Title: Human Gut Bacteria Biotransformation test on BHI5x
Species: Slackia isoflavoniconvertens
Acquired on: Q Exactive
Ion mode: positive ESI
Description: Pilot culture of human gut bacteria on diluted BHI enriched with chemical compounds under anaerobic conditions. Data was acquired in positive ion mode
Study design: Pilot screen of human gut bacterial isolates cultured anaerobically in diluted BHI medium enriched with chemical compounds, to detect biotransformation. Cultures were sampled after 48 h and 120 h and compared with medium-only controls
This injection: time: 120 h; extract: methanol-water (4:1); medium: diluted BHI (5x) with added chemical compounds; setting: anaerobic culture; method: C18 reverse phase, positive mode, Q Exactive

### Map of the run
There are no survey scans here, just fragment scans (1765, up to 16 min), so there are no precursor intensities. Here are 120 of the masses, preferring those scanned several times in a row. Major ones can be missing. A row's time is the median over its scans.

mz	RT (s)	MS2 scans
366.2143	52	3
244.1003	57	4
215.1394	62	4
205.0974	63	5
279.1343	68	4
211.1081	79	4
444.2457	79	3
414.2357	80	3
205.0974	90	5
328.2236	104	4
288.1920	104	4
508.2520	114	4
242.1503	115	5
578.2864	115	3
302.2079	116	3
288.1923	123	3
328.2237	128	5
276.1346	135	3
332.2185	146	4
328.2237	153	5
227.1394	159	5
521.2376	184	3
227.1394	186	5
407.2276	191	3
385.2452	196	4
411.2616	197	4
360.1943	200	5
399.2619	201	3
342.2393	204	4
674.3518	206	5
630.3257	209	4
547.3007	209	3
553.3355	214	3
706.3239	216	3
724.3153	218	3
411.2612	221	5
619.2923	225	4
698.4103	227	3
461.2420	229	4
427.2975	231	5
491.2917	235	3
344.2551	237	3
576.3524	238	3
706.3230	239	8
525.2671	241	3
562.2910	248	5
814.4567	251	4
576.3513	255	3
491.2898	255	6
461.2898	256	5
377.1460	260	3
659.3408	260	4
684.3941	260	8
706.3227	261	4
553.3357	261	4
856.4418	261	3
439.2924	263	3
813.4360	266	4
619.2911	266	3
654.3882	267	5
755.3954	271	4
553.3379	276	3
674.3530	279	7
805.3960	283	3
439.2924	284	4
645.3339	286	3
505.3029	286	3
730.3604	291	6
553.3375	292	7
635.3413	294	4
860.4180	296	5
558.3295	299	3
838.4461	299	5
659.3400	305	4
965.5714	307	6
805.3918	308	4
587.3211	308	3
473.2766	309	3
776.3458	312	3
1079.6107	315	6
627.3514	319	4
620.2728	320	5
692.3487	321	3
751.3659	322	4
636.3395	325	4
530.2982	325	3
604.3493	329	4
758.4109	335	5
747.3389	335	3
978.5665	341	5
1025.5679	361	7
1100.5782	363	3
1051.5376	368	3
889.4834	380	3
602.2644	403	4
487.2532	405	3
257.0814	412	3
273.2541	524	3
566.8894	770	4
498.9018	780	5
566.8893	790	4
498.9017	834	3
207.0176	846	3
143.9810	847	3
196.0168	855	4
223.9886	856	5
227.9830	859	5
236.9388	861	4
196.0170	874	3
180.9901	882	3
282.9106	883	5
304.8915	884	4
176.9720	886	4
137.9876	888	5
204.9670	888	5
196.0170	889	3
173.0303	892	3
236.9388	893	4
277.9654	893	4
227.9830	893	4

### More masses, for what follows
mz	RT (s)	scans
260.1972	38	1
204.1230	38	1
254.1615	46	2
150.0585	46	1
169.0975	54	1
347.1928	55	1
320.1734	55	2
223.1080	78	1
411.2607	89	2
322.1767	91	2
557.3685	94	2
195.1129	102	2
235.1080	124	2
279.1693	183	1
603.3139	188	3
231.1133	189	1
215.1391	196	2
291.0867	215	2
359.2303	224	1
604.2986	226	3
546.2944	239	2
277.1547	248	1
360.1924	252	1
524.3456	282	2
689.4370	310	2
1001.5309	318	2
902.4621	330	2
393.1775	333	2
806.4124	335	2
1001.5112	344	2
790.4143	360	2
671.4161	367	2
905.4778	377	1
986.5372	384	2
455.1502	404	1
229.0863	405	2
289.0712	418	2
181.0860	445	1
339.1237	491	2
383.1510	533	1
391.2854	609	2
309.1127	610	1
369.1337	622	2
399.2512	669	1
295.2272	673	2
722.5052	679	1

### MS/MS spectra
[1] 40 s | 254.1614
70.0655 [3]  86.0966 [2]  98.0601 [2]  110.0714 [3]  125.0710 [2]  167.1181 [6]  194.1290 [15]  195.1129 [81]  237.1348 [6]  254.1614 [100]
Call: Tentatively Verpacamide A, NC(N)=NCCCC1NC(=O)C2CCCN2C1=O or a related isomer (C11H19N5O2, [M+H]+).
Peaks: 167.1181 C9H15N2O+ | 194.1290 C10H16N3O+ | 195.1129 C10H15N2O2+ | 237.1348 C11H17N4O2+ | 254.1614 C11H20N5O2+ (precursor)

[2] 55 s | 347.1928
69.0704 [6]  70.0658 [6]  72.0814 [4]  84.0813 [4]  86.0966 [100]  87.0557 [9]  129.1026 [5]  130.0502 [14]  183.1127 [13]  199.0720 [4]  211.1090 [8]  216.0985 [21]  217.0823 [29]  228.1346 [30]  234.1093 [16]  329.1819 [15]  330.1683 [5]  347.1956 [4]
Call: Tentatively Ile-Asn-Thr, CCC(C)C(N)C(=O)NC(CC(N)=O)C(=O)NC(C(=O)O)C(C)O or a related isomer (C14H26N4O6, [M+H]+). Likely class: Polypeptides.
Peaks: 69.0704 C5H9+ | 70.0658 C4H8N+ | 72.0814 C4H10N+ | 84.0813 C5H10N+ | 86.0966 C5H12N+ | 87.0557 C3H7N2O+ | 129.1026 C6H13N2O+ | 130.0502 C5H8NO3+ | 183.1127 C9H15N2O2+ | 216.0985 C8H14N3O4+ | 217.0823 C8H13N2O5+ | 228.1346 C10H18N3O3+ | 234.1093 C8H16N3O5+ | 329.1819 C14H25N4O5+ | 347.1956 C14H27N4O6+ (precursor)
Structure candidates for C14H26N4O6 [M+H]+, most likely first: Ile-Asn-Thr, CCC(C)C(N)C(=O)NC(CC(N)=O)C(=O)NC(C(=O)O)C(C)O 42% | Leu-Asn-Thr, CC(C)CC(N)C(=O)NC(CC(N)=O)C(=O)NC(C(=O)O)C(C)O 7% | something else 51%

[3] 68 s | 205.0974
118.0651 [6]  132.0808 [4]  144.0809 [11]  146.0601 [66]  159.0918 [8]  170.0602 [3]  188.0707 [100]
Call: Tryptophan, C11H12N2O2, [M+H]+, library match (level 2). SMILES NC(Cc1c[nH]c2ccccc12)C(=O)O Ambiguous: O=C(O)CNCc1c[nH]c2ccccc12 fits too.
Peaks: 118.0651 C8H8N+ | 132.0808 C9H10N+ | 144.0809 C10H10N+ | 146.0601 C9H8NO+ | 159.0918 C10H11N2+ | 170.0602 C11H8NO+ | 188.0707 C11H10NO2+

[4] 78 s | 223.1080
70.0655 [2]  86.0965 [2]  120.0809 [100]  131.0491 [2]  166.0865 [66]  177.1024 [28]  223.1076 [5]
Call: C11H14N2O3, seen as [M+H]+. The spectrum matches Glycyl-L-phenylalanine, NCC(=O)NC(Cc1ccccc1)C(=O)O (MSI level 2).
Peaks: 120.0809 C8H10N+ phenylalanine immonium | 131.0491 C9H7O+ | 166.0865 C9H12NO2+ (*NC(Cc1ccccc1)C(=O)O) | 177.1024 C10H13N2O+ | 223.1076 C11H15N2O3+ (precursor)

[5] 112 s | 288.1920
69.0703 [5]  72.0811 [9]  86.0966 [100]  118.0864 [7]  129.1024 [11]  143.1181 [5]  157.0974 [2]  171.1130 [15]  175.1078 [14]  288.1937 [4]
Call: Tentatively Ile-Gly-Val, CCC(C)C(N)C(=O)NCC(=O)NC(C(=O)O)C(C)C or a related isomer (C13H25N3O4, [M+H]+). Likely class: Polypeptides.
Peaks: 69.0703 C5H9+ | 72.0811 C4H10N+ | 86.0966 C5H12N+ | 118.0864 C5H12NO2+ | 129.1024 C6H13N2O+ | 143.1181 C7H15N2O+ | 171.1130 C8H15N2O2+ | 175.1078 C7H15N2O3+ | 288.1937 C13H26N3O4+ (precursor)

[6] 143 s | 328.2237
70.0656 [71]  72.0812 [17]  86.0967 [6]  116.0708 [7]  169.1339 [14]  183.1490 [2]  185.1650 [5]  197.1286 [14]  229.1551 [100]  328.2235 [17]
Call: Tentatively Diprotin B, CC(C)CC(NC(=O)C1CCCN1C(=O)C(N)C(C)C)C(=O)O or a related isomer (C16H29N3O4, [M+H]+).
Peaks: 70.0656 C4H8N+ | 72.0812 C4H10N+ | 86.0967 C5H12N+ | 116.0708 C5H10NO2+ | 169.1339 C9H17N2O+ | 185.1650 C10H21N2O+ | 197.1286 C10H17N2O2+ | 229.1551 C11H21N2O3+ | 328.2235 C16H30N3O4+ (precursor)
Structure candidates for C16H29N3O4 [M+H]+, most likely first: Diprotin B, CC(C)CC(NC(=O)C1CCCN1C(=O)C(N)C(C)C)C(=O)O 30% | CCC(C)C(NC(=O)C1CCCN1C(=O)C(N)C(C)C)C(=O)O 11% | something else 59%

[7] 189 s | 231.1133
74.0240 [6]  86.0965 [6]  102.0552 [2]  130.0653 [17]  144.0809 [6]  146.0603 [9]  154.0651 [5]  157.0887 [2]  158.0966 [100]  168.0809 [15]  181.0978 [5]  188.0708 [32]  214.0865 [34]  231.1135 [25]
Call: Neutral formula C13H14N2O2 ([M+H]+); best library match Tetrahydroharman-3-carboxylic acid, SMILES C1(C(=O)O)Cc2c([nH]c3ccccc23)C(C)N1.
Peaks: 74.0240 C2H4NO2+ | 102.0552 C4H8NO2+ | 130.0653 C9H8N+ indolylmethyl (quinolinium) | 144.0809 C10H10N+ | 146.0603 C9H8NO+ | 154.0651 C11H8N+ | 158.0966 C11H12N+ | 168.0809 C12H10N+ | 188.0708 C11H10NO2+ | 214.0865 C13H12NO2+ | 231.1135 C13H15N2O2+ (precursor)

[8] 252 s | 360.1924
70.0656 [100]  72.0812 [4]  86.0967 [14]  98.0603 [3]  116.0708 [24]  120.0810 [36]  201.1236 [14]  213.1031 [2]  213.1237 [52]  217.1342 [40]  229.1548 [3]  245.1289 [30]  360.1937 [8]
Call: [M+H]+ of C19H25N3O4; probably Phe-Pro-Pro, NC(Cc1ccccc1)C(=O)N1CCCC1C(=O)N1CCCC1C(=O)O or a near isomer.
Peaks: 70.0656 C4H8N+ | 86.0967 C5H12N+ | 116.0708 C5H10NO2+ | 120.0810 C8H10N+ | 201.1236 C9H17N2O3+ | 213.1237 C10H17N2O3+ | 217.1342 C13H17N2O+ | 245.1289 C14H17N2O2+ | 360.1937 C19H26N3O4+ (precursor)

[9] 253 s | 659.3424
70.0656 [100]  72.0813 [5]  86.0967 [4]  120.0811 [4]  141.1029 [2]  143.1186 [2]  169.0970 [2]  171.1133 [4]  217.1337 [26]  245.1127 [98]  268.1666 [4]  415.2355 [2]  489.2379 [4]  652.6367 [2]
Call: Tentatively CC(NC(=O)C(N)C(C)C)C(=O)N1CCCC1C(=O)NC(Cc1ccccc1)C(=O)N1CCCC1C(=O)NC(CCC(=O)O)C(=O)O or a related isomer (C32H46N6O9, [M+H]+). Likely class: Carboxylic acids and derivatives.
Peaks: 70.0656 C4H8N+ | 72.0813 C4H10N+ | 120.0811 C8H10N+ | 171.1133 C8H15N2O2+ | 217.1337 C13H17N2O+ | 245.1127 C10H17N2O5+ | 268.1666 C13H22N3O3+

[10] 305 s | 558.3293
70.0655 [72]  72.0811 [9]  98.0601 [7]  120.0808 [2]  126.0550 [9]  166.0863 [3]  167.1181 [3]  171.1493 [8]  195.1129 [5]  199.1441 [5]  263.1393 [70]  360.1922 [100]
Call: [M+H]+ of C29H43N5O6; probably CC(C)C(N)C(=O)NC(C(=O)N1CCCC1C(=O)N1CCCC1C(=O)NC(Cc1ccccc1)C(=O)O)C(C)C or a near isomer. Likely class: Polypeptides.
Peaks: 70.0655 C4H8N+ | 72.0811 C4H10N+ | 98.0601 C5H8NO+ | 126.0550 C6H8NO2+ | 171.1493 C9H19N2O+ | 195.1129 C10H15N2O2+ | 199.1441 C10H19N2O2+ | 263.1393 C14H19N2O3+ | 360.1922 C19H26N3O4+

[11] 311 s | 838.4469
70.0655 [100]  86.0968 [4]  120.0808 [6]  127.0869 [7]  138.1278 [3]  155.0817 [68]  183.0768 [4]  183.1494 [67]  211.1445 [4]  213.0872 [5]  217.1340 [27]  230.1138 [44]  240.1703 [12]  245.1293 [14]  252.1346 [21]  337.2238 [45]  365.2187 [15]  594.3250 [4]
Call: Tentatively CCC(C)C(NC(=O)C1CCCN1C(=O)CNC(=O)C1CCCN1C(=O)C(Cc1ccccc1)NC(=O)C1CCCN1)C(=O)N1CCCC1C(=O)NC(CC(N)=O)C(=O)O or a related isomer (C41H59N9O10, [M+H]+). Likely class: Peptidomimetics.
Peaks: 70.0655 C4H8N+ | 86.0968 C5H12N+ | 120.0808 C8H10N+ | 127.0869 C6H11N2O+ | 155.0817 C7H11N2O2+ | 183.1494 C10H19N2O+ | 211.1445 C11H19N2O2+ | 213.0872 C9H13N2O4+ | 217.1340 C13H17N2O+ | 230.1138 C9H16N3O4+ | 240.1703 C12H22N3O2+ | 245.1293 C14H17N2O2+ | 252.1346 C12H18N3O3+ | 337.2238 C17H29N4O3+
Structure candidates for C41H59N9O10 [M+H]+, most likely first: CCC(C)C(NC(=O)C1CCCN1C(=O)CNC(=O)C1CCCN1C(=O)C(Cc1ccccc1)NC(=O)C1CCCN1)C(=O)N1CCCC1C(=O)NC(CC(N)=O)C(=O)O 42% | CC(C)CC(NC(=O)C1CCCN1C(=O)CNC(=O)C1CCCN1C(=O)C(Cc1ccccc1)NC(=O)C1CCCN1)C(=O)N1CCCC1C(=O)NC(CC(N)=O)C(=O)O (in silico) 3% | something else 55%

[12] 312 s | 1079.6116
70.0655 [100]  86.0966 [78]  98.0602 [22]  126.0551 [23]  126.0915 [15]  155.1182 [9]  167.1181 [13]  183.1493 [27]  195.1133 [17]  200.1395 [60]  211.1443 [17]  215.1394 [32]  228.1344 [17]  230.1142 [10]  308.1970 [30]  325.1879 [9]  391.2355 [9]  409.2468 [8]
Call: Tentatively CCC(C)C(NC(=O)C(N)CC(N)=O)C(=O)N1CCCC1C(=O)N1CCCC1C(=O)NC(CC(C)C)C(=O)NC(C(=O)NC(CCC(N)=O)C(=O)NC(C(=O)N1CCCC1C(=O)NC(C(=O)O)C(C)C)C(C)O)C(C)O or a related isomer (C49H82N12O15, [M+H]+).
Peaks: 70.0655 C4H8N+ | 86.0966 C5H12N+ | 98.0602 C5H8NO+ | 126.0551 C6H8NO2+ | 126.0915 C7H12NO+ | 155.1182 C8H15N2O+ | 167.1181 C9H15N2O+ | 183.1493 C10H19N2O+ | 195.1133 C10H15N2O2+ | 200.1395 C9H18N3O2+ | 211.1443 C11H19N2O2+ | 215.1394 C10H19N2O3+ | 228.1344 C10H18N3O3+ | 308.1970 C16H26N3O3+ | 409.2468 C21H29N8O+
Structure candidates for C49H82N12O15 [M+H]+, most likely first: CCC(C)C(NC(=O)C(N)CC(N)=O)C(=O)N1CCCC1C(=O)N1CCCC1C(=O)NC(CC(C)C)C(=O)NC(C(=O)NC(CCC(N)=O)C(=O)NC(C(=O)N1CCCC1C(=O)NC(C(=O)O)C(C)C)C(C)O)C(C)O 25% | something else 75%

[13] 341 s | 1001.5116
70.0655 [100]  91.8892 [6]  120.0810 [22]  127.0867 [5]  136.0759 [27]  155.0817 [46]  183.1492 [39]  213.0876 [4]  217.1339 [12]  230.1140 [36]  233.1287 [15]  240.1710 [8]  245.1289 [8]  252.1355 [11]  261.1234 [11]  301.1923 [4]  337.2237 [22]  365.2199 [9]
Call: Tentatively CCC(C)C(NC(=O)C1CCCN1C(=O)CNC(=O)C1CCCN1C(=O)C(Cc1ccccc1)NC(=O)C1CCCN1C(=O)C(N)Cc1ccc(O)cc1)C(=O)N1CCCC1C(=O)NC(CC(N)=O)C(=O)O or a related isomer (C50H68N10O12, [M+H]+).
Peaks: 70.0655 C4H8N+ | 120.0810 C8H10N+ | 127.0867 C6H11N2O+ | 136.0759 C8H10NO+ | 155.0817 C7H11N2O2+ | 183.1492 C10H19N2O+ | 217.1339 C13H17N2O+ | 230.1140 C9H16N3O4+ | 233.1287 C13H17N2O2+ | 240.1710 C12H22N3O2+ | 245.1289 C14H17N2O2+ | 252.1355 C12H18N3O3+ | 261.1234 C14H17N2O3+
Structure candidates for C50H68N10O12 [M+H]+, most likely first: CCC(C)C(NC(=O)C1CCCN1C(=O)CNC(=O)C1CCCN1C(=O)C(Cc1ccccc1)NC(=O)C1CCCN1C(=O)C(N)Cc1ccc(O)cc1)C(=O)N1CCCC1C(=O)NC(CC(N)=O)C(=O)O 41% | something else 59%

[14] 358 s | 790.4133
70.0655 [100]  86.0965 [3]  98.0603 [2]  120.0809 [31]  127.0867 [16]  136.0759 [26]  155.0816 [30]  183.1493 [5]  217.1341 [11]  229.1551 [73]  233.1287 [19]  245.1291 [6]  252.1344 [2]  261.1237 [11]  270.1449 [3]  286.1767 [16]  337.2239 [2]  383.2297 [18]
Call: Tentatively CCC(C)C(NC(=O)C1CCCN1C(=O)CNC(=O)C1CCCN1C(=O)C(Cc1ccccc1)NC(=O)C1CCCN1C(=O)C(N)Cc1ccc(O)cc1)C(=O)O or a related isomer (C41H55N7O9, [M+H]+).
Peaks: 70.0655 C4H8N+ | 120.0809 C8H10N+ | 127.0867 C6H11N2O+ | 136.0759 C8H10NO+ | 155.0816 C7H11N2O2+ | 183.1493 C10H19N2O+ | 217.1341 C13H17N2O+ | 229.1551 C11H21N2O3+ | 233.1287 C13H17N2O2+ | 245.1291 C14H17N2O2+ | 261.1237 C14H17N2O3+ | 286.1767 C13H24N3O4+ | 383.2297 C18H31N4O5+

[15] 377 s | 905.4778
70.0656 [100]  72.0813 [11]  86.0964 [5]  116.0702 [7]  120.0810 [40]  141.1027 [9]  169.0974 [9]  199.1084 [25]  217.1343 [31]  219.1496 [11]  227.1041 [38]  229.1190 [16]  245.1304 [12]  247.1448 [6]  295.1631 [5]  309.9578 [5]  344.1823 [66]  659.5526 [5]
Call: [M+H]+ of C46H64N8O11; probably CC(NC(=O)C(NC(=O)C(N)Cc1ccccc1)C(C)C)C(=O)N1CCCC1C(=O)NC(Cc1ccccc1)C(=O)N1CCCC1C(=O)NC(CCC(=O)O)C(=O)NC(C(=O)O)C(C)C or a near isomer.
Peaks: 70.0656 C4H8N+ | 72.0813 C4H10N+ | 86.0964 C5H12N+ | 116.0702 C5H10NO2+ | 120.0810 C8H10N+ | 141.1027 C7H13N2O+ | 169.0974 C8H13N2O2+ | 199.1084 C9H15N2O3+ | 217.1343 C13H17N2O+ | 219.1496 C13H19N2O+ | 227.1041 C11H11N6+ | 247.1448 C14H19N2O2+ | 295.1631 C11H19N8O2+

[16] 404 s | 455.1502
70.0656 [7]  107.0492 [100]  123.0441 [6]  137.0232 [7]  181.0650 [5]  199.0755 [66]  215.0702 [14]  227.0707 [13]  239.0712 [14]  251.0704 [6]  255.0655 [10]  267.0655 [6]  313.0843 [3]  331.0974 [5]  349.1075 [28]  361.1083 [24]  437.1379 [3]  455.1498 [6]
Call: [M+H]+ of C28H22O6. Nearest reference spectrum epsilon-viniferin, Oc1ccc(C=Cc2cc(O)cc3c2C(c2cc(O)cc(O)c2)C(c2ccc(O)cc2)O3)cc1; the fit is partial, so an isomer is as likely.
Peaks: 107.0492 C7H7O+ | 123.0441 C7H7O2+ | 137.0232 C7H5O3+ | 199.0755 C13H11O2+ | 215.0702 C13H11O3+ | 227.0707 C14H11O3+ | 239.0712 C15H11O3+ | 251.0704 C16H11O3+ | 255.0655 C15H11O4+ | 267.0655 C16H11O4+ | 349.1075 C21H17O5+ | 361.1083 C22H17O5+ | 455.1498 C28H23O6+ (precursor)

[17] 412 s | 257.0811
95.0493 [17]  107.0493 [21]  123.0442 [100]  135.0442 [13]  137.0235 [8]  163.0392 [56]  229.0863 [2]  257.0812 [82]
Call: Dihydrodaidzein, C15H12O4, [M+H]+, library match (level 2). SMILES O1CC(c2ccc(O)cc2)C(=O)c2ccc(O)cc21.
Peaks: 95.0493 C6H7O+ (*c1ccc(O)cc1) | 107.0493 C7H7O+ | 123.0442 C7H7O2+ | 135.0442 C8H7O2+ | 137.0235 C7H5O3+ | 163.0392 C9H7O3+ (*C1COc2cc(O)ccc2C1=O) | 229.0863 C14H13O3+ | 257.0812 C15H13O4+ (precursor)

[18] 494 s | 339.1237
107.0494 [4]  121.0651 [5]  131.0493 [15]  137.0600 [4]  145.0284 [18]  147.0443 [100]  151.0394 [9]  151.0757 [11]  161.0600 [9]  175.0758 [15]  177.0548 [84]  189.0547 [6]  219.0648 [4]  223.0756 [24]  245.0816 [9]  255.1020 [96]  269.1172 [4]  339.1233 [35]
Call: Demethoxycurcumin, C20H18O5, [M+H]+, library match (level 2). SMILES COc1cc(C=CC(=O)CC(=O)C=Cc2ccc(O)cc2)ccc1O.
Peaks: 107.0494 C7H7O+ | 121.0651 C8H9O+ (*C=Cc1ccc(O)cc1) | 131.0493 C9H7O+ | 137.0600 C8H9O2+ | 145.0284 C9H5O2+ | 147.0443 C9H7O2+ coumaroyl acylium | 151.0394 C8H7O3+ | 151.0757 C9H11O2+ | 161.0600 C10H9O2+ (*CC(=O)C=Cc1ccc(O)cc1) | 175.0758 C11H11O2+ | 177.0548 C10H9O3+ feruloyl acylium | 189.0547 C11H9O3+ | 219.0648 C12H11O4+ (*C(=O)CC(=O)C=Cc1ccc(O)c(OC)c1) | 223.0756 C15H11O2+ | 245.0816 C14H13O4+ (*C=CC(=O)CC(=O)C=Cc1ccc(O)c(OC)c1) | 255.1020 C16H15O3+ | 269.1172 C17H17O3+ | 339.1233 C20H19O5+ (precursor)

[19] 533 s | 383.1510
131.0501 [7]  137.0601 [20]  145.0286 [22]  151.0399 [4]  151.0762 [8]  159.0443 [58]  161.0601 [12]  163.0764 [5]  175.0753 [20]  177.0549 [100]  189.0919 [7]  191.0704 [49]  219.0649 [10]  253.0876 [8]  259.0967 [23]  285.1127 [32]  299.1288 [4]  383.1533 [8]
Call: Tentatively COc1cc(C=CC(=O)CC(=O)C=Cc2ccc(OC)c(OC)c2)ccc1O or a related isomer (C22H22O6, [M+H]+).
Peaks: 131.0501 C9H7O+ | 137.0601 C8H9O2+ | 145.0286 C9H5O2+ | 151.0762 C9H11O2+ | 159.0443 C10H7O2+ | 161.0601 C10H9O2+ | 163.0764 C10H11O2+ | 175.0753 C11H11O2+ | 177.0549 C10H9O3+ | 189.0919 C12H13O2+ | 191.0704 C11H11O3+ | 219.0649 C12H11O4+ | 259.0967 C15H15O4+ | 285.1127 C17H17O4+ | 299.1288 C18H19O4+ | 383.1533 C22H23O6+ (precursor)
Structure candidates for C22H22O6 [M+H]+, most likely first: COc1cc(C=CC(=O)CC(=O)C=Cc2ccc(OC)c(OC)c2)ccc1O 19% | COc1cc(C=CC(=O)CC(=O)C=Cc2cc(C)c(O)c(OC)c2)ccc1O 17% | 1,8-bis(4-hydroxy-3-methoxyphenyl)octa-1,6-diene-3,5-dione, COc1cc(C=CC(=O)CC(=O)C=CCc2ccc(O)c(OC)c2)ccc1O 10% | COC1=CC(C=CC(=O)C=C(O)C=Cc2ccc(O)c(OC)c2)=CCC=C1O 5% | COc1cc(C=CC(=O)CC(=O)C(C)=Cc2ccc(O)c(OC)c2)ccc1O (in silico) 3% | something else 46%

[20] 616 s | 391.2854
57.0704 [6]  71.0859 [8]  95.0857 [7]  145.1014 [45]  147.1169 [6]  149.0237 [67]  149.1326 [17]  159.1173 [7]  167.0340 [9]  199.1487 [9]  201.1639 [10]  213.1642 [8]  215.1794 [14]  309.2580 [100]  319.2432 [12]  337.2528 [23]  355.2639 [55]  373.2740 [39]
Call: [M+H]+ of 12-Ketolithocholic acid (C24H38O4); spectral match. CC(CCC(=O)O)C1CCC2C3CCC4CC(O)CCC4(C)C3CC(=O)C12C.
Peaks: 95.0857 C7H11+ | 145.1014 C11H13+ | 147.1169 C11H15+ | 149.0237 C8H5O3+ | 149.1326 C11H17+ | 159.1173 C12H15+ | 167.0340 C8H7O4+ | 199.1487 C15H19+ | 201.1639 C15H21+ | 213.1642 C16H21+ | 215.1794 C16H23+ | 309.2580 C23H33+ | 319.2432 C24H31+ | 337.2528 C24H33O+ | 355.2639 C24H35O2+ | 373.2740 C24H37O3+

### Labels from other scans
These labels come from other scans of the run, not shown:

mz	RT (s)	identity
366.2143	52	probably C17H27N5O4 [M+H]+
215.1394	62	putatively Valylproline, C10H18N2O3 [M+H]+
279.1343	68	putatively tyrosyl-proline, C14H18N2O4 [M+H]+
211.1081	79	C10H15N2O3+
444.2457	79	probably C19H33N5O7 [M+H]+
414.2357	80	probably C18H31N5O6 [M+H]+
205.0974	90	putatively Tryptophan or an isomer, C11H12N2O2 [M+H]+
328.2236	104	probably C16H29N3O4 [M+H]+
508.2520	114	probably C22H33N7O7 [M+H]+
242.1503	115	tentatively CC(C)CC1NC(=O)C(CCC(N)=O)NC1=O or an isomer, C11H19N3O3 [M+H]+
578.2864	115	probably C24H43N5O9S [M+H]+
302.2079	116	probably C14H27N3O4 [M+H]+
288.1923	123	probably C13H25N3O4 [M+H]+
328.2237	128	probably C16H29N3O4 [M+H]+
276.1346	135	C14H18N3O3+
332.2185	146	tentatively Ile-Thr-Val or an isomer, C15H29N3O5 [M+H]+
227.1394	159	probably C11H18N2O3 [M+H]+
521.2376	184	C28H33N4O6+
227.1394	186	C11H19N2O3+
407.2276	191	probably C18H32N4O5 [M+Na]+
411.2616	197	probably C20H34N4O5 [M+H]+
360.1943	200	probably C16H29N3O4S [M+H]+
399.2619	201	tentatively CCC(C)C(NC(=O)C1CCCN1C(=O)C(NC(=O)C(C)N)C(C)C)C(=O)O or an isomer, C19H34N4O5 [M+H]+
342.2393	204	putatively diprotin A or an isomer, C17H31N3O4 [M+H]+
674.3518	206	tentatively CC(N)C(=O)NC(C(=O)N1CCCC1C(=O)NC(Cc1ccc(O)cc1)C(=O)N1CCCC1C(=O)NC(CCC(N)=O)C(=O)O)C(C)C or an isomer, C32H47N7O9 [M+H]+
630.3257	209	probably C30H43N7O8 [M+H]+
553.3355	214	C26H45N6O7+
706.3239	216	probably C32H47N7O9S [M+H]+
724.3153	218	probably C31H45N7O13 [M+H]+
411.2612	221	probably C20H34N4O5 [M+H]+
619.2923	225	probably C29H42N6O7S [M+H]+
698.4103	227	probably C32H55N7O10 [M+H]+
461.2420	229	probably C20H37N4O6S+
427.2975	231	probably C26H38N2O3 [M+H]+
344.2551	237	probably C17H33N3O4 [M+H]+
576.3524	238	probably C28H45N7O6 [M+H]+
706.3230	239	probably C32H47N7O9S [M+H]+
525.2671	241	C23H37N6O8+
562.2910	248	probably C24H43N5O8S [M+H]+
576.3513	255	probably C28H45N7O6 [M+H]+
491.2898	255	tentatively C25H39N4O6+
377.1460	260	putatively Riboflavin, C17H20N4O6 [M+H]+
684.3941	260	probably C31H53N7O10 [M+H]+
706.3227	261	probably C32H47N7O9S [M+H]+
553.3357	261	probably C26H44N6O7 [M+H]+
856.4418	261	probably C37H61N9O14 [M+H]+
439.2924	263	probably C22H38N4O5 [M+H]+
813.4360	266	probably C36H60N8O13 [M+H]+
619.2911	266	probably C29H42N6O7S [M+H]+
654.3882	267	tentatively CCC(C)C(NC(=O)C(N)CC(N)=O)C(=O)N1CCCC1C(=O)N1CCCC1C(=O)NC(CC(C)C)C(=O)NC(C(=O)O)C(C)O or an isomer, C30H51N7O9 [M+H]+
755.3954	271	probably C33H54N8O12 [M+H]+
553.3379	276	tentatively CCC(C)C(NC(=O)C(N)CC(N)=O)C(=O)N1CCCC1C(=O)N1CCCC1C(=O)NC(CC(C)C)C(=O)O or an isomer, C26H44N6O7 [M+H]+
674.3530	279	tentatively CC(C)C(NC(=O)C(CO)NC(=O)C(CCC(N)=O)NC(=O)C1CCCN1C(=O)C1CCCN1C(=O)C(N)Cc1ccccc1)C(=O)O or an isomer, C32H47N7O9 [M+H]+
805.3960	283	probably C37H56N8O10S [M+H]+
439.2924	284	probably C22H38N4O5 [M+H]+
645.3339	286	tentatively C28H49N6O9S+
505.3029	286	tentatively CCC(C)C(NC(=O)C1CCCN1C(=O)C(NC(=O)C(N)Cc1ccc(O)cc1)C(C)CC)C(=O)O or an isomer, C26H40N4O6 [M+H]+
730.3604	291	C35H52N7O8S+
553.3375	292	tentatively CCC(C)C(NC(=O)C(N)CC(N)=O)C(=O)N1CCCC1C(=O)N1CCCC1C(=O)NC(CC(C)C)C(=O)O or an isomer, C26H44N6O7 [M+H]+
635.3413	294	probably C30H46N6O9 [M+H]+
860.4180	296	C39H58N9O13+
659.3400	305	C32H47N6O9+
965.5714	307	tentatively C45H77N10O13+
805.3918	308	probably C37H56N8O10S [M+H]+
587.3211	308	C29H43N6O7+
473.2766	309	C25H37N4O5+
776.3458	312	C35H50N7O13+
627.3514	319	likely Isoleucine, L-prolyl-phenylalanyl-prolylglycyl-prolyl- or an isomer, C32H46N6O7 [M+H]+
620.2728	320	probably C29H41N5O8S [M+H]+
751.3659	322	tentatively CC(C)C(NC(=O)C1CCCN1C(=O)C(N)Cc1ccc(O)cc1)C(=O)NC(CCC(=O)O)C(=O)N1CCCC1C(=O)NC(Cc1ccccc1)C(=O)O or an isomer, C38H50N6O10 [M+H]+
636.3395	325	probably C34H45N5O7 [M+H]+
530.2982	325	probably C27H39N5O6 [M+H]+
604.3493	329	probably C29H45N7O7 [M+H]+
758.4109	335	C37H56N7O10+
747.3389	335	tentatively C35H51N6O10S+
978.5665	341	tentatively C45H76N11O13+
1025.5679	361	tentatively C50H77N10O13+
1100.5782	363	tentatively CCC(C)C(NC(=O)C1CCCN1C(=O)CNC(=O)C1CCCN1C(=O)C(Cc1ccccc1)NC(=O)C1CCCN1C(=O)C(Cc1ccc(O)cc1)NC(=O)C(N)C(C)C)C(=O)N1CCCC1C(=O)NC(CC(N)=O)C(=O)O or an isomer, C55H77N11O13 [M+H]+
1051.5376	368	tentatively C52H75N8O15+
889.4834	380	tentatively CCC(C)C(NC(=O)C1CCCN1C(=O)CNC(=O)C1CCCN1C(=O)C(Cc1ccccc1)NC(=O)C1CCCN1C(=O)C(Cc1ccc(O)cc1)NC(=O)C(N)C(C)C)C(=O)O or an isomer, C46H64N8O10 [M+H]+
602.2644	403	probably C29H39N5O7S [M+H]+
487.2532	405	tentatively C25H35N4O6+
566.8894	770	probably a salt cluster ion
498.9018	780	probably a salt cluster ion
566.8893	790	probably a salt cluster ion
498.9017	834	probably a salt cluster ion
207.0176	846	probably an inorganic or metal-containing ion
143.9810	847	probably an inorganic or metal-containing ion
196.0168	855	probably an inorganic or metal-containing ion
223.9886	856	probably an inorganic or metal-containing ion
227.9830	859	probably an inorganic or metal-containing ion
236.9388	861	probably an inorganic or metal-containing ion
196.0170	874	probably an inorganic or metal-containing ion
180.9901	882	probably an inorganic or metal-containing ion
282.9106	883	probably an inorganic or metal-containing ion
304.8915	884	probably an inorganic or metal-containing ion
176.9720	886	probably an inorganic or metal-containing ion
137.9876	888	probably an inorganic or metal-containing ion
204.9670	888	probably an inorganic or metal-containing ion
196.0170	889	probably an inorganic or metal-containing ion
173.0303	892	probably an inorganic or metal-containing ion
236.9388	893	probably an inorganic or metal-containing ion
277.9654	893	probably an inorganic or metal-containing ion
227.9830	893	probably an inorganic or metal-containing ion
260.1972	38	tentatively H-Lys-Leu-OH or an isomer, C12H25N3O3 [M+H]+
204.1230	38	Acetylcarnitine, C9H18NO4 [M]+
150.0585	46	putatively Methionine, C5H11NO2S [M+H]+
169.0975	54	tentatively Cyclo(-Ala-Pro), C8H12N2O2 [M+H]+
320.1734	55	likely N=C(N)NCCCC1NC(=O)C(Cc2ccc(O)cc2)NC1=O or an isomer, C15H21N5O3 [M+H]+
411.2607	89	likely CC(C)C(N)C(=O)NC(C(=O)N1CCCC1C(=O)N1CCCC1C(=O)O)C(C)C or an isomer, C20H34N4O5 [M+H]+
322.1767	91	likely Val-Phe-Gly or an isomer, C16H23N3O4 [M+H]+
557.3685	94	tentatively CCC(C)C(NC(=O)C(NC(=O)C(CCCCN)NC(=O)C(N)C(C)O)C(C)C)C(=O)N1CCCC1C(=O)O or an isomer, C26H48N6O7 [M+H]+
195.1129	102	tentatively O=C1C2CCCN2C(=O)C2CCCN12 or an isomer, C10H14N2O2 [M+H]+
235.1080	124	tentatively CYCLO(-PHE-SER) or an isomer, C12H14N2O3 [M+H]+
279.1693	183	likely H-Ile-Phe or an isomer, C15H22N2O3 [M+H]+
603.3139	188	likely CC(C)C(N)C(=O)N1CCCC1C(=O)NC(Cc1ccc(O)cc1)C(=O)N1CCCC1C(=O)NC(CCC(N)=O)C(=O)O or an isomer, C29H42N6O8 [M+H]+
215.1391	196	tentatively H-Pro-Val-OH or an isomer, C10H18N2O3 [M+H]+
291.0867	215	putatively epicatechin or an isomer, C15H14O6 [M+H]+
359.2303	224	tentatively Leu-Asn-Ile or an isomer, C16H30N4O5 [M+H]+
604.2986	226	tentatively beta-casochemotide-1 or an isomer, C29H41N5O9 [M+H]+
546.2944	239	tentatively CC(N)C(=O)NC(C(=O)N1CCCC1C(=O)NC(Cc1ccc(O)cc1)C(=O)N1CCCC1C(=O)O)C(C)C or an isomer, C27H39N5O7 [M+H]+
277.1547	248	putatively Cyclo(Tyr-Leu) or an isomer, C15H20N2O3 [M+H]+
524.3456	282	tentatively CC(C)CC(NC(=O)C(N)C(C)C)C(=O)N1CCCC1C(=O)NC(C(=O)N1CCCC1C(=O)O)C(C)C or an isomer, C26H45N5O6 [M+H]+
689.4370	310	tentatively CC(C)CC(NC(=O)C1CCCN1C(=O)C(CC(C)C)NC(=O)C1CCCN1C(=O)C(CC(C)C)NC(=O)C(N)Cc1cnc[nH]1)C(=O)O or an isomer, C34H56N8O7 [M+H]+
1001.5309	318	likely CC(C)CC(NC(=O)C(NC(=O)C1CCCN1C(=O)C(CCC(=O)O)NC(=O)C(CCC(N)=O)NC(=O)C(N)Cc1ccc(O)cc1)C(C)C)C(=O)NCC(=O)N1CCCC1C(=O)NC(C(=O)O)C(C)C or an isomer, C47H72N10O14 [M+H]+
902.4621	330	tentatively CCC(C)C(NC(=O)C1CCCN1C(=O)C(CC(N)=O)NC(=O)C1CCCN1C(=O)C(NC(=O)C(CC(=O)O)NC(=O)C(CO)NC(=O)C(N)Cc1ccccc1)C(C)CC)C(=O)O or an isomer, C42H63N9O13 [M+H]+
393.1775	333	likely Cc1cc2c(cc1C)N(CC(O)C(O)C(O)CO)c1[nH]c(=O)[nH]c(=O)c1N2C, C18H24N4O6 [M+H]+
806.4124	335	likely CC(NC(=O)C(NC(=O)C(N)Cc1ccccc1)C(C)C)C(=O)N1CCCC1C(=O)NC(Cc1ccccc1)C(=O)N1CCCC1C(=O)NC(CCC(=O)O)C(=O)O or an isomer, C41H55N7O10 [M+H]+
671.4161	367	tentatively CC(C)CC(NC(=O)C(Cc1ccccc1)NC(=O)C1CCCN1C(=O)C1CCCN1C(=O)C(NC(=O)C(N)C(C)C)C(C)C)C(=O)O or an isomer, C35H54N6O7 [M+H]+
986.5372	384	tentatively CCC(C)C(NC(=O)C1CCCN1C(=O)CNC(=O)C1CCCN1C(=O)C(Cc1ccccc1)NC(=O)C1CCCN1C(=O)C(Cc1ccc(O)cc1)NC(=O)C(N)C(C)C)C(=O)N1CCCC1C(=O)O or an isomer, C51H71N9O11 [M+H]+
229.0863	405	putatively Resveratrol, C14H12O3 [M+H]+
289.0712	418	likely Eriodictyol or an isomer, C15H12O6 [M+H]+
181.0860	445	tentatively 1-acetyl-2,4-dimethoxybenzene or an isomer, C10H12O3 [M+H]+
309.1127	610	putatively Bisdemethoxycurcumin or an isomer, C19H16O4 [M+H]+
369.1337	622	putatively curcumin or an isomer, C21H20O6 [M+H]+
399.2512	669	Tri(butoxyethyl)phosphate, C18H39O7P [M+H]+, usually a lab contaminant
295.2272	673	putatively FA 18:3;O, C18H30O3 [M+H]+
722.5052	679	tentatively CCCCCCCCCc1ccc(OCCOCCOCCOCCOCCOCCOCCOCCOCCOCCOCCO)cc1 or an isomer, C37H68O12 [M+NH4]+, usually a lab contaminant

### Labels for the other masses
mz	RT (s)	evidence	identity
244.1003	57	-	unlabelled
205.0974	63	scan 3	putatively Tryptophan or an isomer, C11H12N2O2 [M+H]+
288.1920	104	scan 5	tentatively Ile-Gly-Val or an isomer, C13H25N3O4 [M+H]+
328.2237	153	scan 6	tentatively Diprotin B or an isomer, C16H29N3O4 [M+H]+
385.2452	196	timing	probably [M+H]+ of the molecule that gives 407.2276 (C18H32N4O5)
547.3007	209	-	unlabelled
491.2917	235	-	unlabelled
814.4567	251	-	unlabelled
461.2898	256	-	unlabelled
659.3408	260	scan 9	tentatively CC(NC(=O)C(N)C(C)C)C(=O)N1CCCC1C(=O)NC(Cc1ccccc1)C(=O)N1CCCC1C(=O)NC(CCC(=O)O)C(=O)O or an isomer, C32H46N6O9 [M+H]+
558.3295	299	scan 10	likely CC(C)C(N)C(=O)NC(C(=O)N1CCCC1C(=O)N1CCCC1C(=O)NC(Cc1ccccc1)C(=O)O)C(C)C or an isomer, C29H43N5O6 [M+H]+
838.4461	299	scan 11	tentatively CCC(C)C(NC(=O)C1CCCN1C(=O)CNC(=O)C1CCCN1C(=O)C(Cc1ccccc1)NC(=O)C1CCCN1)C(=O)N1CCCC1C(=O)NC(CC(N)=O)C(=O)O or an isomer, C41H59N9O10 [M+H]+
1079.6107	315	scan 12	tentatively CCC(C)C(NC(=O)C(N)CC(N)=O)C(=O)N1CCCC1C(=O)N1CCCC1C(=O)NC(CC(C)C)C(=O)NC(C(=O)NC(CCC(N)=O)C(=O)NC(C(=O)N1CCCC1C(=O)NC(C(=O)O)C(C)C)C(C)O)C(C)O or an isomer, C49H82N12O15 [M+H]+
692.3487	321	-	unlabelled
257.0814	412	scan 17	putatively Dihydrodaidzein, C15H12O4 [M+H]+
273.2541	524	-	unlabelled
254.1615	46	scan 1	tentatively Verpacamide A or an isomer, C11H19N5O2 [M+H]+
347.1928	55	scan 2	tentatively Ile-Asn-Thr or an isomer, C14H26N4O6 [M+H]+
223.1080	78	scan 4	putatively Glycyl-L-phenylalanine, C11H14N2O3 [M+H]+
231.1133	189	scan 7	putatively Tetrahydroharman-3-carboxylic acid, C13H14N2O2 [M+H]+
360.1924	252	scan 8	likely Phe-Pro-Pro or an isomer, C19H25N3O4 [M+H]+
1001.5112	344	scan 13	tentatively CCC(C)C(NC(=O)C1CCCN1C(=O)CNC(=O)C1CCCN1C(=O)C(Cc1ccccc1)NC(=O)C1CCCN1C(=O)C(N)Cc1ccc(O)cc1)C(=O)N1CCCC1C(=O)NC(CC(N)=O)C(=O)O or an isomer, C50H68N10O12 [M+H]+
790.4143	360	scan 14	tentatively CCC(C)C(NC(=O)C1CCCN1C(=O)CNC(=O)C1CCCN1C(=O)C(Cc1ccccc1)NC(=O)C1CCCN1C(=O)C(N)Cc1ccc(O)cc1)C(=O)O or an isomer, C41H55N7O9 [M+H]+
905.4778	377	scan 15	likely CC(NC(=O)C(NC(=O)C(N)Cc1ccccc1)C(C)C)C(=O)N1CCCC1C(=O)NC(Cc1ccccc1)C(=O)N1CCCC1C(=O)NC(CCC(=O)O)C(=O)NC(C(=O)O)C(C)C or an isomer, C46H64N8O11 [M+H]+
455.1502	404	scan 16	tentatively epsilon-viniferin or an isomer, C28H22O6 [M+H]+
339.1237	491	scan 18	putatively Demethoxycurcumin, C20H18O5 [M+H]+
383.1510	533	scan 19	tentatively COc1cc(C=CC(=O)CC(=O)C=Cc2ccc(OC)c(OC)c2)ccc1O or an isomer, C22H22O6 [M+H]+
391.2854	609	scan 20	putatively 12-Ketolithocholic acid, C24H38O4 [M+H]+

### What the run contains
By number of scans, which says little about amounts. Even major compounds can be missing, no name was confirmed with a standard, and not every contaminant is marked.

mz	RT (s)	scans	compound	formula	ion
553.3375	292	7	tentatively CCC(C)C(NC(=O)C(N)CC(N)=O)C(=O)N1CCCC1C(=O)N1CCCC1C(=O)NC(CC(C)C)C(=O)O or an isomer	C26H44N6O7	[M+H]+
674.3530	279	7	tentatively CC(C)C(NC(=O)C(CO)NC(=O)C(CCC(N)=O)NC(=O)C1CCCN1C(=O)C1CCCN1C(=O)C(N)Cc1ccccc1)C(=O)O or an isomer	C32H47N7O9	[M+H]+
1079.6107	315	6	tentatively CCC(C)C(NC(=O)C(N)CC(N)=O)C(=O)N1CCCC1C(=O)N1CCCC1C(=O)NC(CC(C)C)C(=O)NC(C(=O)NC(CCC(N)=O)C(=O)NC(C(=O)N1CCCC1C(=O)NC(C(=O)O)C(C)C)C(C)O)C(C)O or an isomer	C49H82N12O15	[M+H]+
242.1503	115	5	tentatively CC(C)CC1NC(=O)C(CCC(N)=O)NC1=O or an isomer	C11H19N3O3	[M+H]+
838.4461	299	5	tentatively CCC(C)C(NC(=O)C1CCCN1C(=O)CNC(=O)C1CCCN1C(=O)C(Cc1ccccc1)NC(=O)C1CCCN1)C(=O)N1CCCC1C(=O)NC(CC(N)=O)C(=O)O or an isomer	C41H59N9O10	[M+H]+
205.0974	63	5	putatively Tryptophan or an isomer	C11H12N2O2	[M+H]+
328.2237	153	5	tentatively Diprotin B or an isomer	C16H29N3O4	[M+H]+
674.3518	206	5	tentatively CC(N)C(=O)NC(C(=O)N1CCCC1C(=O)NC(Cc1ccc(O)cc1)C(=O)N1CCCC1C(=O)NC(CCC(N)=O)C(=O)O)C(C)C or an isomer	C32H47N7O9	[M+H]+
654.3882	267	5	tentatively CCC(C)C(NC(=O)C(N)CC(N)=O)C(=O)N1CCCC1C(=O)N1CCCC1C(=O)NC(CC(C)C)C(=O)NC(C(=O)O)C(C)O or an isomer	C30H51N7O9	[M+H]+
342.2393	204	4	putatively diprotin A or an isomer	C17H31N3O4	[M+H]+
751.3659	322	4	tentatively CC(C)C(NC(=O)C1CCCN1C(=O)C(N)Cc1ccc(O)cc1)C(=O)NC(CCC(=O)O)C(=O)N1CCCC1C(=O)NC(Cc1ccccc1)C(=O)O or an isomer	C38H50N6O10	[M+H]+
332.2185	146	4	tentatively Ile-Thr-Val or an isomer	C15H29N3O5	[M+H]+
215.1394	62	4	putatively Valylproline	C10H18N2O3	[M+H]+
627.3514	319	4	likely Isoleucine, L-prolyl-phenylalanyl-prolylglycyl-prolyl- or an isomer	C32H46N6O7	[M+H]+
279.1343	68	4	putatively tyrosyl-proline	C14H18N2O4	[M+H]+
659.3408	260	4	tentatively CC(NC(=O)C(N)C(C)C)C(=O)N1CCCC1C(=O)NC(Cc1ccccc1)C(=O)N1CCCC1C(=O)NC(CCC(=O)O)C(=O)O or an isomer	C32H46N6O9	[M+H]+
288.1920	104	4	tentatively Ile-Gly-Val or an isomer	C13H25N3O4	[M+H]+
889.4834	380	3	tentatively CCC(C)C(NC(=O)C1CCCN1C(=O)CNC(=O)C1CCCN1C(=O)C(Cc1ccccc1)NC(=O)C1CCCN1C(=O)C(Cc1ccc(O)cc1)NC(=O)C(N)C(C)C)C(=O)O or an isomer	C46H64N8O10	[M+H]+
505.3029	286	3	tentatively CCC(C)C(NC(=O)C1CCCN1C(=O)C(NC(=O)C(N)Cc1ccc(O)cc1)C(C)CC)C(=O)O or an isomer	C26H40N4O6	[M+H]+
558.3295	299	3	likely CC(C)C(N)C(=O)NC(C(=O)N1CCCC1C(=O)N1CCCC1C(=O)NC(Cc1ccccc1)C(=O)O)C(C)C or an isomer	C29H43N5O6	[M+H]+
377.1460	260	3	putatively Riboflavin	C17H20N4O6	[M+H]+
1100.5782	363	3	tentatively CCC(C)C(NC(=O)C1CCCN1C(=O)CNC(=O)C1CCCN1C(=O)C(Cc1ccccc1)NC(=O)C1CCCN1C(=O)C(Cc1ccc(O)cc1)NC(=O)C(N)C(C)C)C(=O)N1CCCC1C(=O)NC(CC(N)=O)C(=O)O or an isomer	C55H77N11O13	[M+H]+
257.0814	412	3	putatively Dihydrodaidzein	C15H12O4	[M+H]+
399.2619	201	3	tentatively CCC(C)C(NC(=O)C1CCCN1C(=O)C(NC(=O)C(C)N)C(C)C)C(=O)O or an isomer	C19H34N4O5	[M+H]+
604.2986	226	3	tentatively beta-casochemotide-1 or an isomer	C29H41N5O9	[M+H]+
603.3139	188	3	likely CC(C)C(N)C(=O)N1CCCC1C(=O)NC(Cc1ccc(O)cc1)C(=O)N1CCCC1C(=O)NC(CCC(N)=O)C(=O)O or an isomer	C29H42N6O8	[M+H]+
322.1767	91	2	likely Val-Phe-Gly or an isomer	C16H23N3O4	[M+H]+
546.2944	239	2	tentatively CC(N)C(=O)NC(C(=O)N1CCCC1C(=O)NC(Cc1ccc(O)cc1)C(=O)N1CCCC1C(=O)O)C(C)C or an isomer	C27H39N5O7	[M+H]+
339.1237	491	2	putatively Demethoxycurcumin	C20H18O5	[M+H]+
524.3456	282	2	tentatively CC(C)CC(NC(=O)C(N)C(C)C)C(=O)N1CCCC1C(=O)NC(C(=O)N1CCCC1C(=O)O)C(C)C or an isomer	C26H45N5O6	[M+H]+
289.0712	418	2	likely Eriodictyol or an isomer	C15H12O6	[M+H]+
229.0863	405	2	putatively Resveratrol	C14H12O3	[M+H]+
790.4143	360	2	tentatively CCC(C)C(NC(=O)C1CCCN1C(=O)CNC(=O)C1CCCN1C(=O)C(Cc1ccccc1)NC(=O)C1CCCN1C(=O)C(N)Cc1ccc(O)cc1)C(=O)O or an isomer	C41H55N7O9	[M+H]+
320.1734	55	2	likely N=C(N)NCCCC1NC(=O)C(Cc2ccc(O)cc2)NC1=O or an isomer	C15H21N5O3	[M+H]+
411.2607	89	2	likely CC(C)C(N)C(=O)NC(C(=O)N1CCCC1C(=O)N1CCCC1C(=O)O)C(C)C or an isomer	C20H34N4O5	[M+H]+
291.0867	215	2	putatively epicatechin or an isomer	C15H14O6	[M+H]+
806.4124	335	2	likely CC(NC(=O)C(NC(=O)C(N)Cc1ccccc1)C(C)C)C(=O)N1CCCC1C(=O)NC(Cc1ccccc1)C(=O)N1CCCC1C(=O)NC(CCC(=O)O)C(=O)O or an isomer	C41H55N7O10	[M+H]+
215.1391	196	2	tentatively H-Pro-Val-OH or an isomer	C10H18N2O3	[M+H]+
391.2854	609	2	putatively 12-Ketolithocholic acid	C24H38O4	[M+H]+
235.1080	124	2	tentatively CYCLO(-PHE-SER) or an isomer	C12H14N2O3	[M+H]+
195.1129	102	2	tentatively O=C1C2CCCN2C(=O)C2CCCN12 or an isomer	C10H14N2O2	[M+H]+
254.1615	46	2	tentatively Verpacamide A or an isomer	C11H19N5O2	[M+H]+
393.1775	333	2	likely Cc1cc2c(cc1C)N(CC(O)C(O)C(O)CO)c1[nH]c(=O)[nH]c(=O)c1N2C	C18H24N4O6	[M+H]+
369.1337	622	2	putatively curcumin or an isomer	C21H20O6	[M+H]+
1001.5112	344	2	tentatively CCC(C)C(NC(=O)C1CCCN1C(=O)CNC(=O)C1CCCN1C(=O)C(Cc1ccccc1)NC(=O)C1CCCN1C(=O)C(N)Cc1ccc(O)cc1)C(=O)N1CCCC1C(=O)NC(CC(N)=O)C(=O)O or an isomer	C50H68N10O12	[M+H]+
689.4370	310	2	tentatively CC(C)CC(NC(=O)C1CCCN1C(=O)C(CC(C)C)NC(=O)C1CCCN1C(=O)C(CC(C)C)NC(=O)C(N)Cc1cnc[nH]1)C(=O)O or an isomer	C34H56N8O7	[M+H]+
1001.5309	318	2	likely CC(C)CC(NC(=O)C(NC(=O)C1CCCN1C(=O)C(CCC(=O)O)NC(=O)C(CCC(N)=O)NC(=O)C(N)Cc1ccc(O)cc1)C(C)C)C(=O)NCC(=O)N1CCCC1C(=O)NC(C(=O)O)C(C)C or an isomer	C47H72N10O14	[M+H]+
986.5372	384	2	tentatively CCC(C)C(NC(=O)C1CCCN1C(=O)CNC(=O)C1CCCN1C(=O)C(Cc1ccccc1)NC(=O)C1CCCN1C(=O)C(Cc1ccc(O)cc1)NC(=O)C(N)C(C)C)C(=O)N1CCCC1C(=O)O or an isomer	C51H71N9O11	[M+H]+
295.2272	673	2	putatively FA 18:3;O	C18H30O3	[M+H]+
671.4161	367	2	tentatively CC(C)CC(NC(=O)C(Cc1ccccc1)NC(=O)C1CCCN1C(=O)C1CCCN1C(=O)C(NC(=O)C(N)C(C)C)C(C)C)C(=O)O or an isomer	C35H54N6O7	[M+H]+
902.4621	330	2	tentatively CCC(C)C(NC(=O)C1CCCN1C(=O)C(CC(N)=O)NC(=O)C1CCCN1C(=O)C(NC(=O)C(CC(=O)O)NC(=O)C(CO)NC(=O)C(N)Cc1ccccc1)C(C)CC)C(=O)O or an isomer	C42H63N9O13	[M+H]+
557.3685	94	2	tentatively CCC(C)C(NC(=O)C(NC(=O)C(CCCCN)NC(=O)C(N)C(C)O)C(C)C)C(=O)N1CCCC1C(=O)O or an isomer	C26H48N6O7	[M+H]+
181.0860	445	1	tentatively 1-acetyl-2,4-dimethoxybenzene or an isomer	C10H12O3	[M+H]+
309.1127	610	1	putatively Bisdemethoxycurcumin or an isomer	C19H16O4	[M+H]+
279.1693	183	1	likely H-Ile-Phe or an isomer	C15H22N2O3	[M+H]+
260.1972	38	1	tentatively H-Lys-Leu-OH or an isomer	C12H25N3O3	[M+H]+
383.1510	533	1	tentatively COc1cc(C=CC(=O)CC(=O)C=Cc2ccc(OC)c(OC)c2)ccc1O or an isomer	C22H22O6	[M+H]+
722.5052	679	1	tentatively CCCCCCCCCc1ccc(OCCOCCOCCOCCOCCOCCOCCOCCOCCOCCOCCO)cc1 or an isomer, usually a lab contaminant	C37H68O12	[M+NH4]+
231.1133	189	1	putatively Tetrahydroharman-3-carboxylic acid	C13H14N2O2	[M+H]+
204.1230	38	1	Acetylcarnitine	C9H18NO4	[M]+
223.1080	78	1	putatively Glycyl-L-phenylalanine	C11H14N2O3	[M+H]+
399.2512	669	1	Tri(butoxyethyl)phosphate, usually a lab contaminant	C18H39O7P	[M+H]+
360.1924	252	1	likely Phe-Pro-Pro or an isomer	C19H25N3O4	[M+H]+
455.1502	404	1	tentatively epsilon-viniferin or an isomer	C28H22O6	[M+H]+
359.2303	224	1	tentatively Leu-Asn-Ile or an isomer	C16H30N4O5	[M+H]+
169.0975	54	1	tentatively Cyclo(-Ala-Pro)	C8H12N2O2	[M+H]+
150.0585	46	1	putatively Methionine	C5H11NO2S	[M+H]+
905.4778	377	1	likely CC(NC(=O)C(NC(=O)C(N)Cc1ccccc1)C(C)C)C(=O)N1CCCC1C(=O)NC(Cc1ccccc1)C(=O)N1CCCC1C(=O)NC(CCC(=O)O)C(=O)NC(C(=O)O)C(C)C or an isomer	C46H64N8O11	[M+H]+
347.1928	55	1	tentatively Ile-Asn-Thr or an isomer	C14H26N4O6	[M+H]+
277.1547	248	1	putatively Cyclo(Tyr-Leu) or an isomer	C15H20N2O3	[M+H]+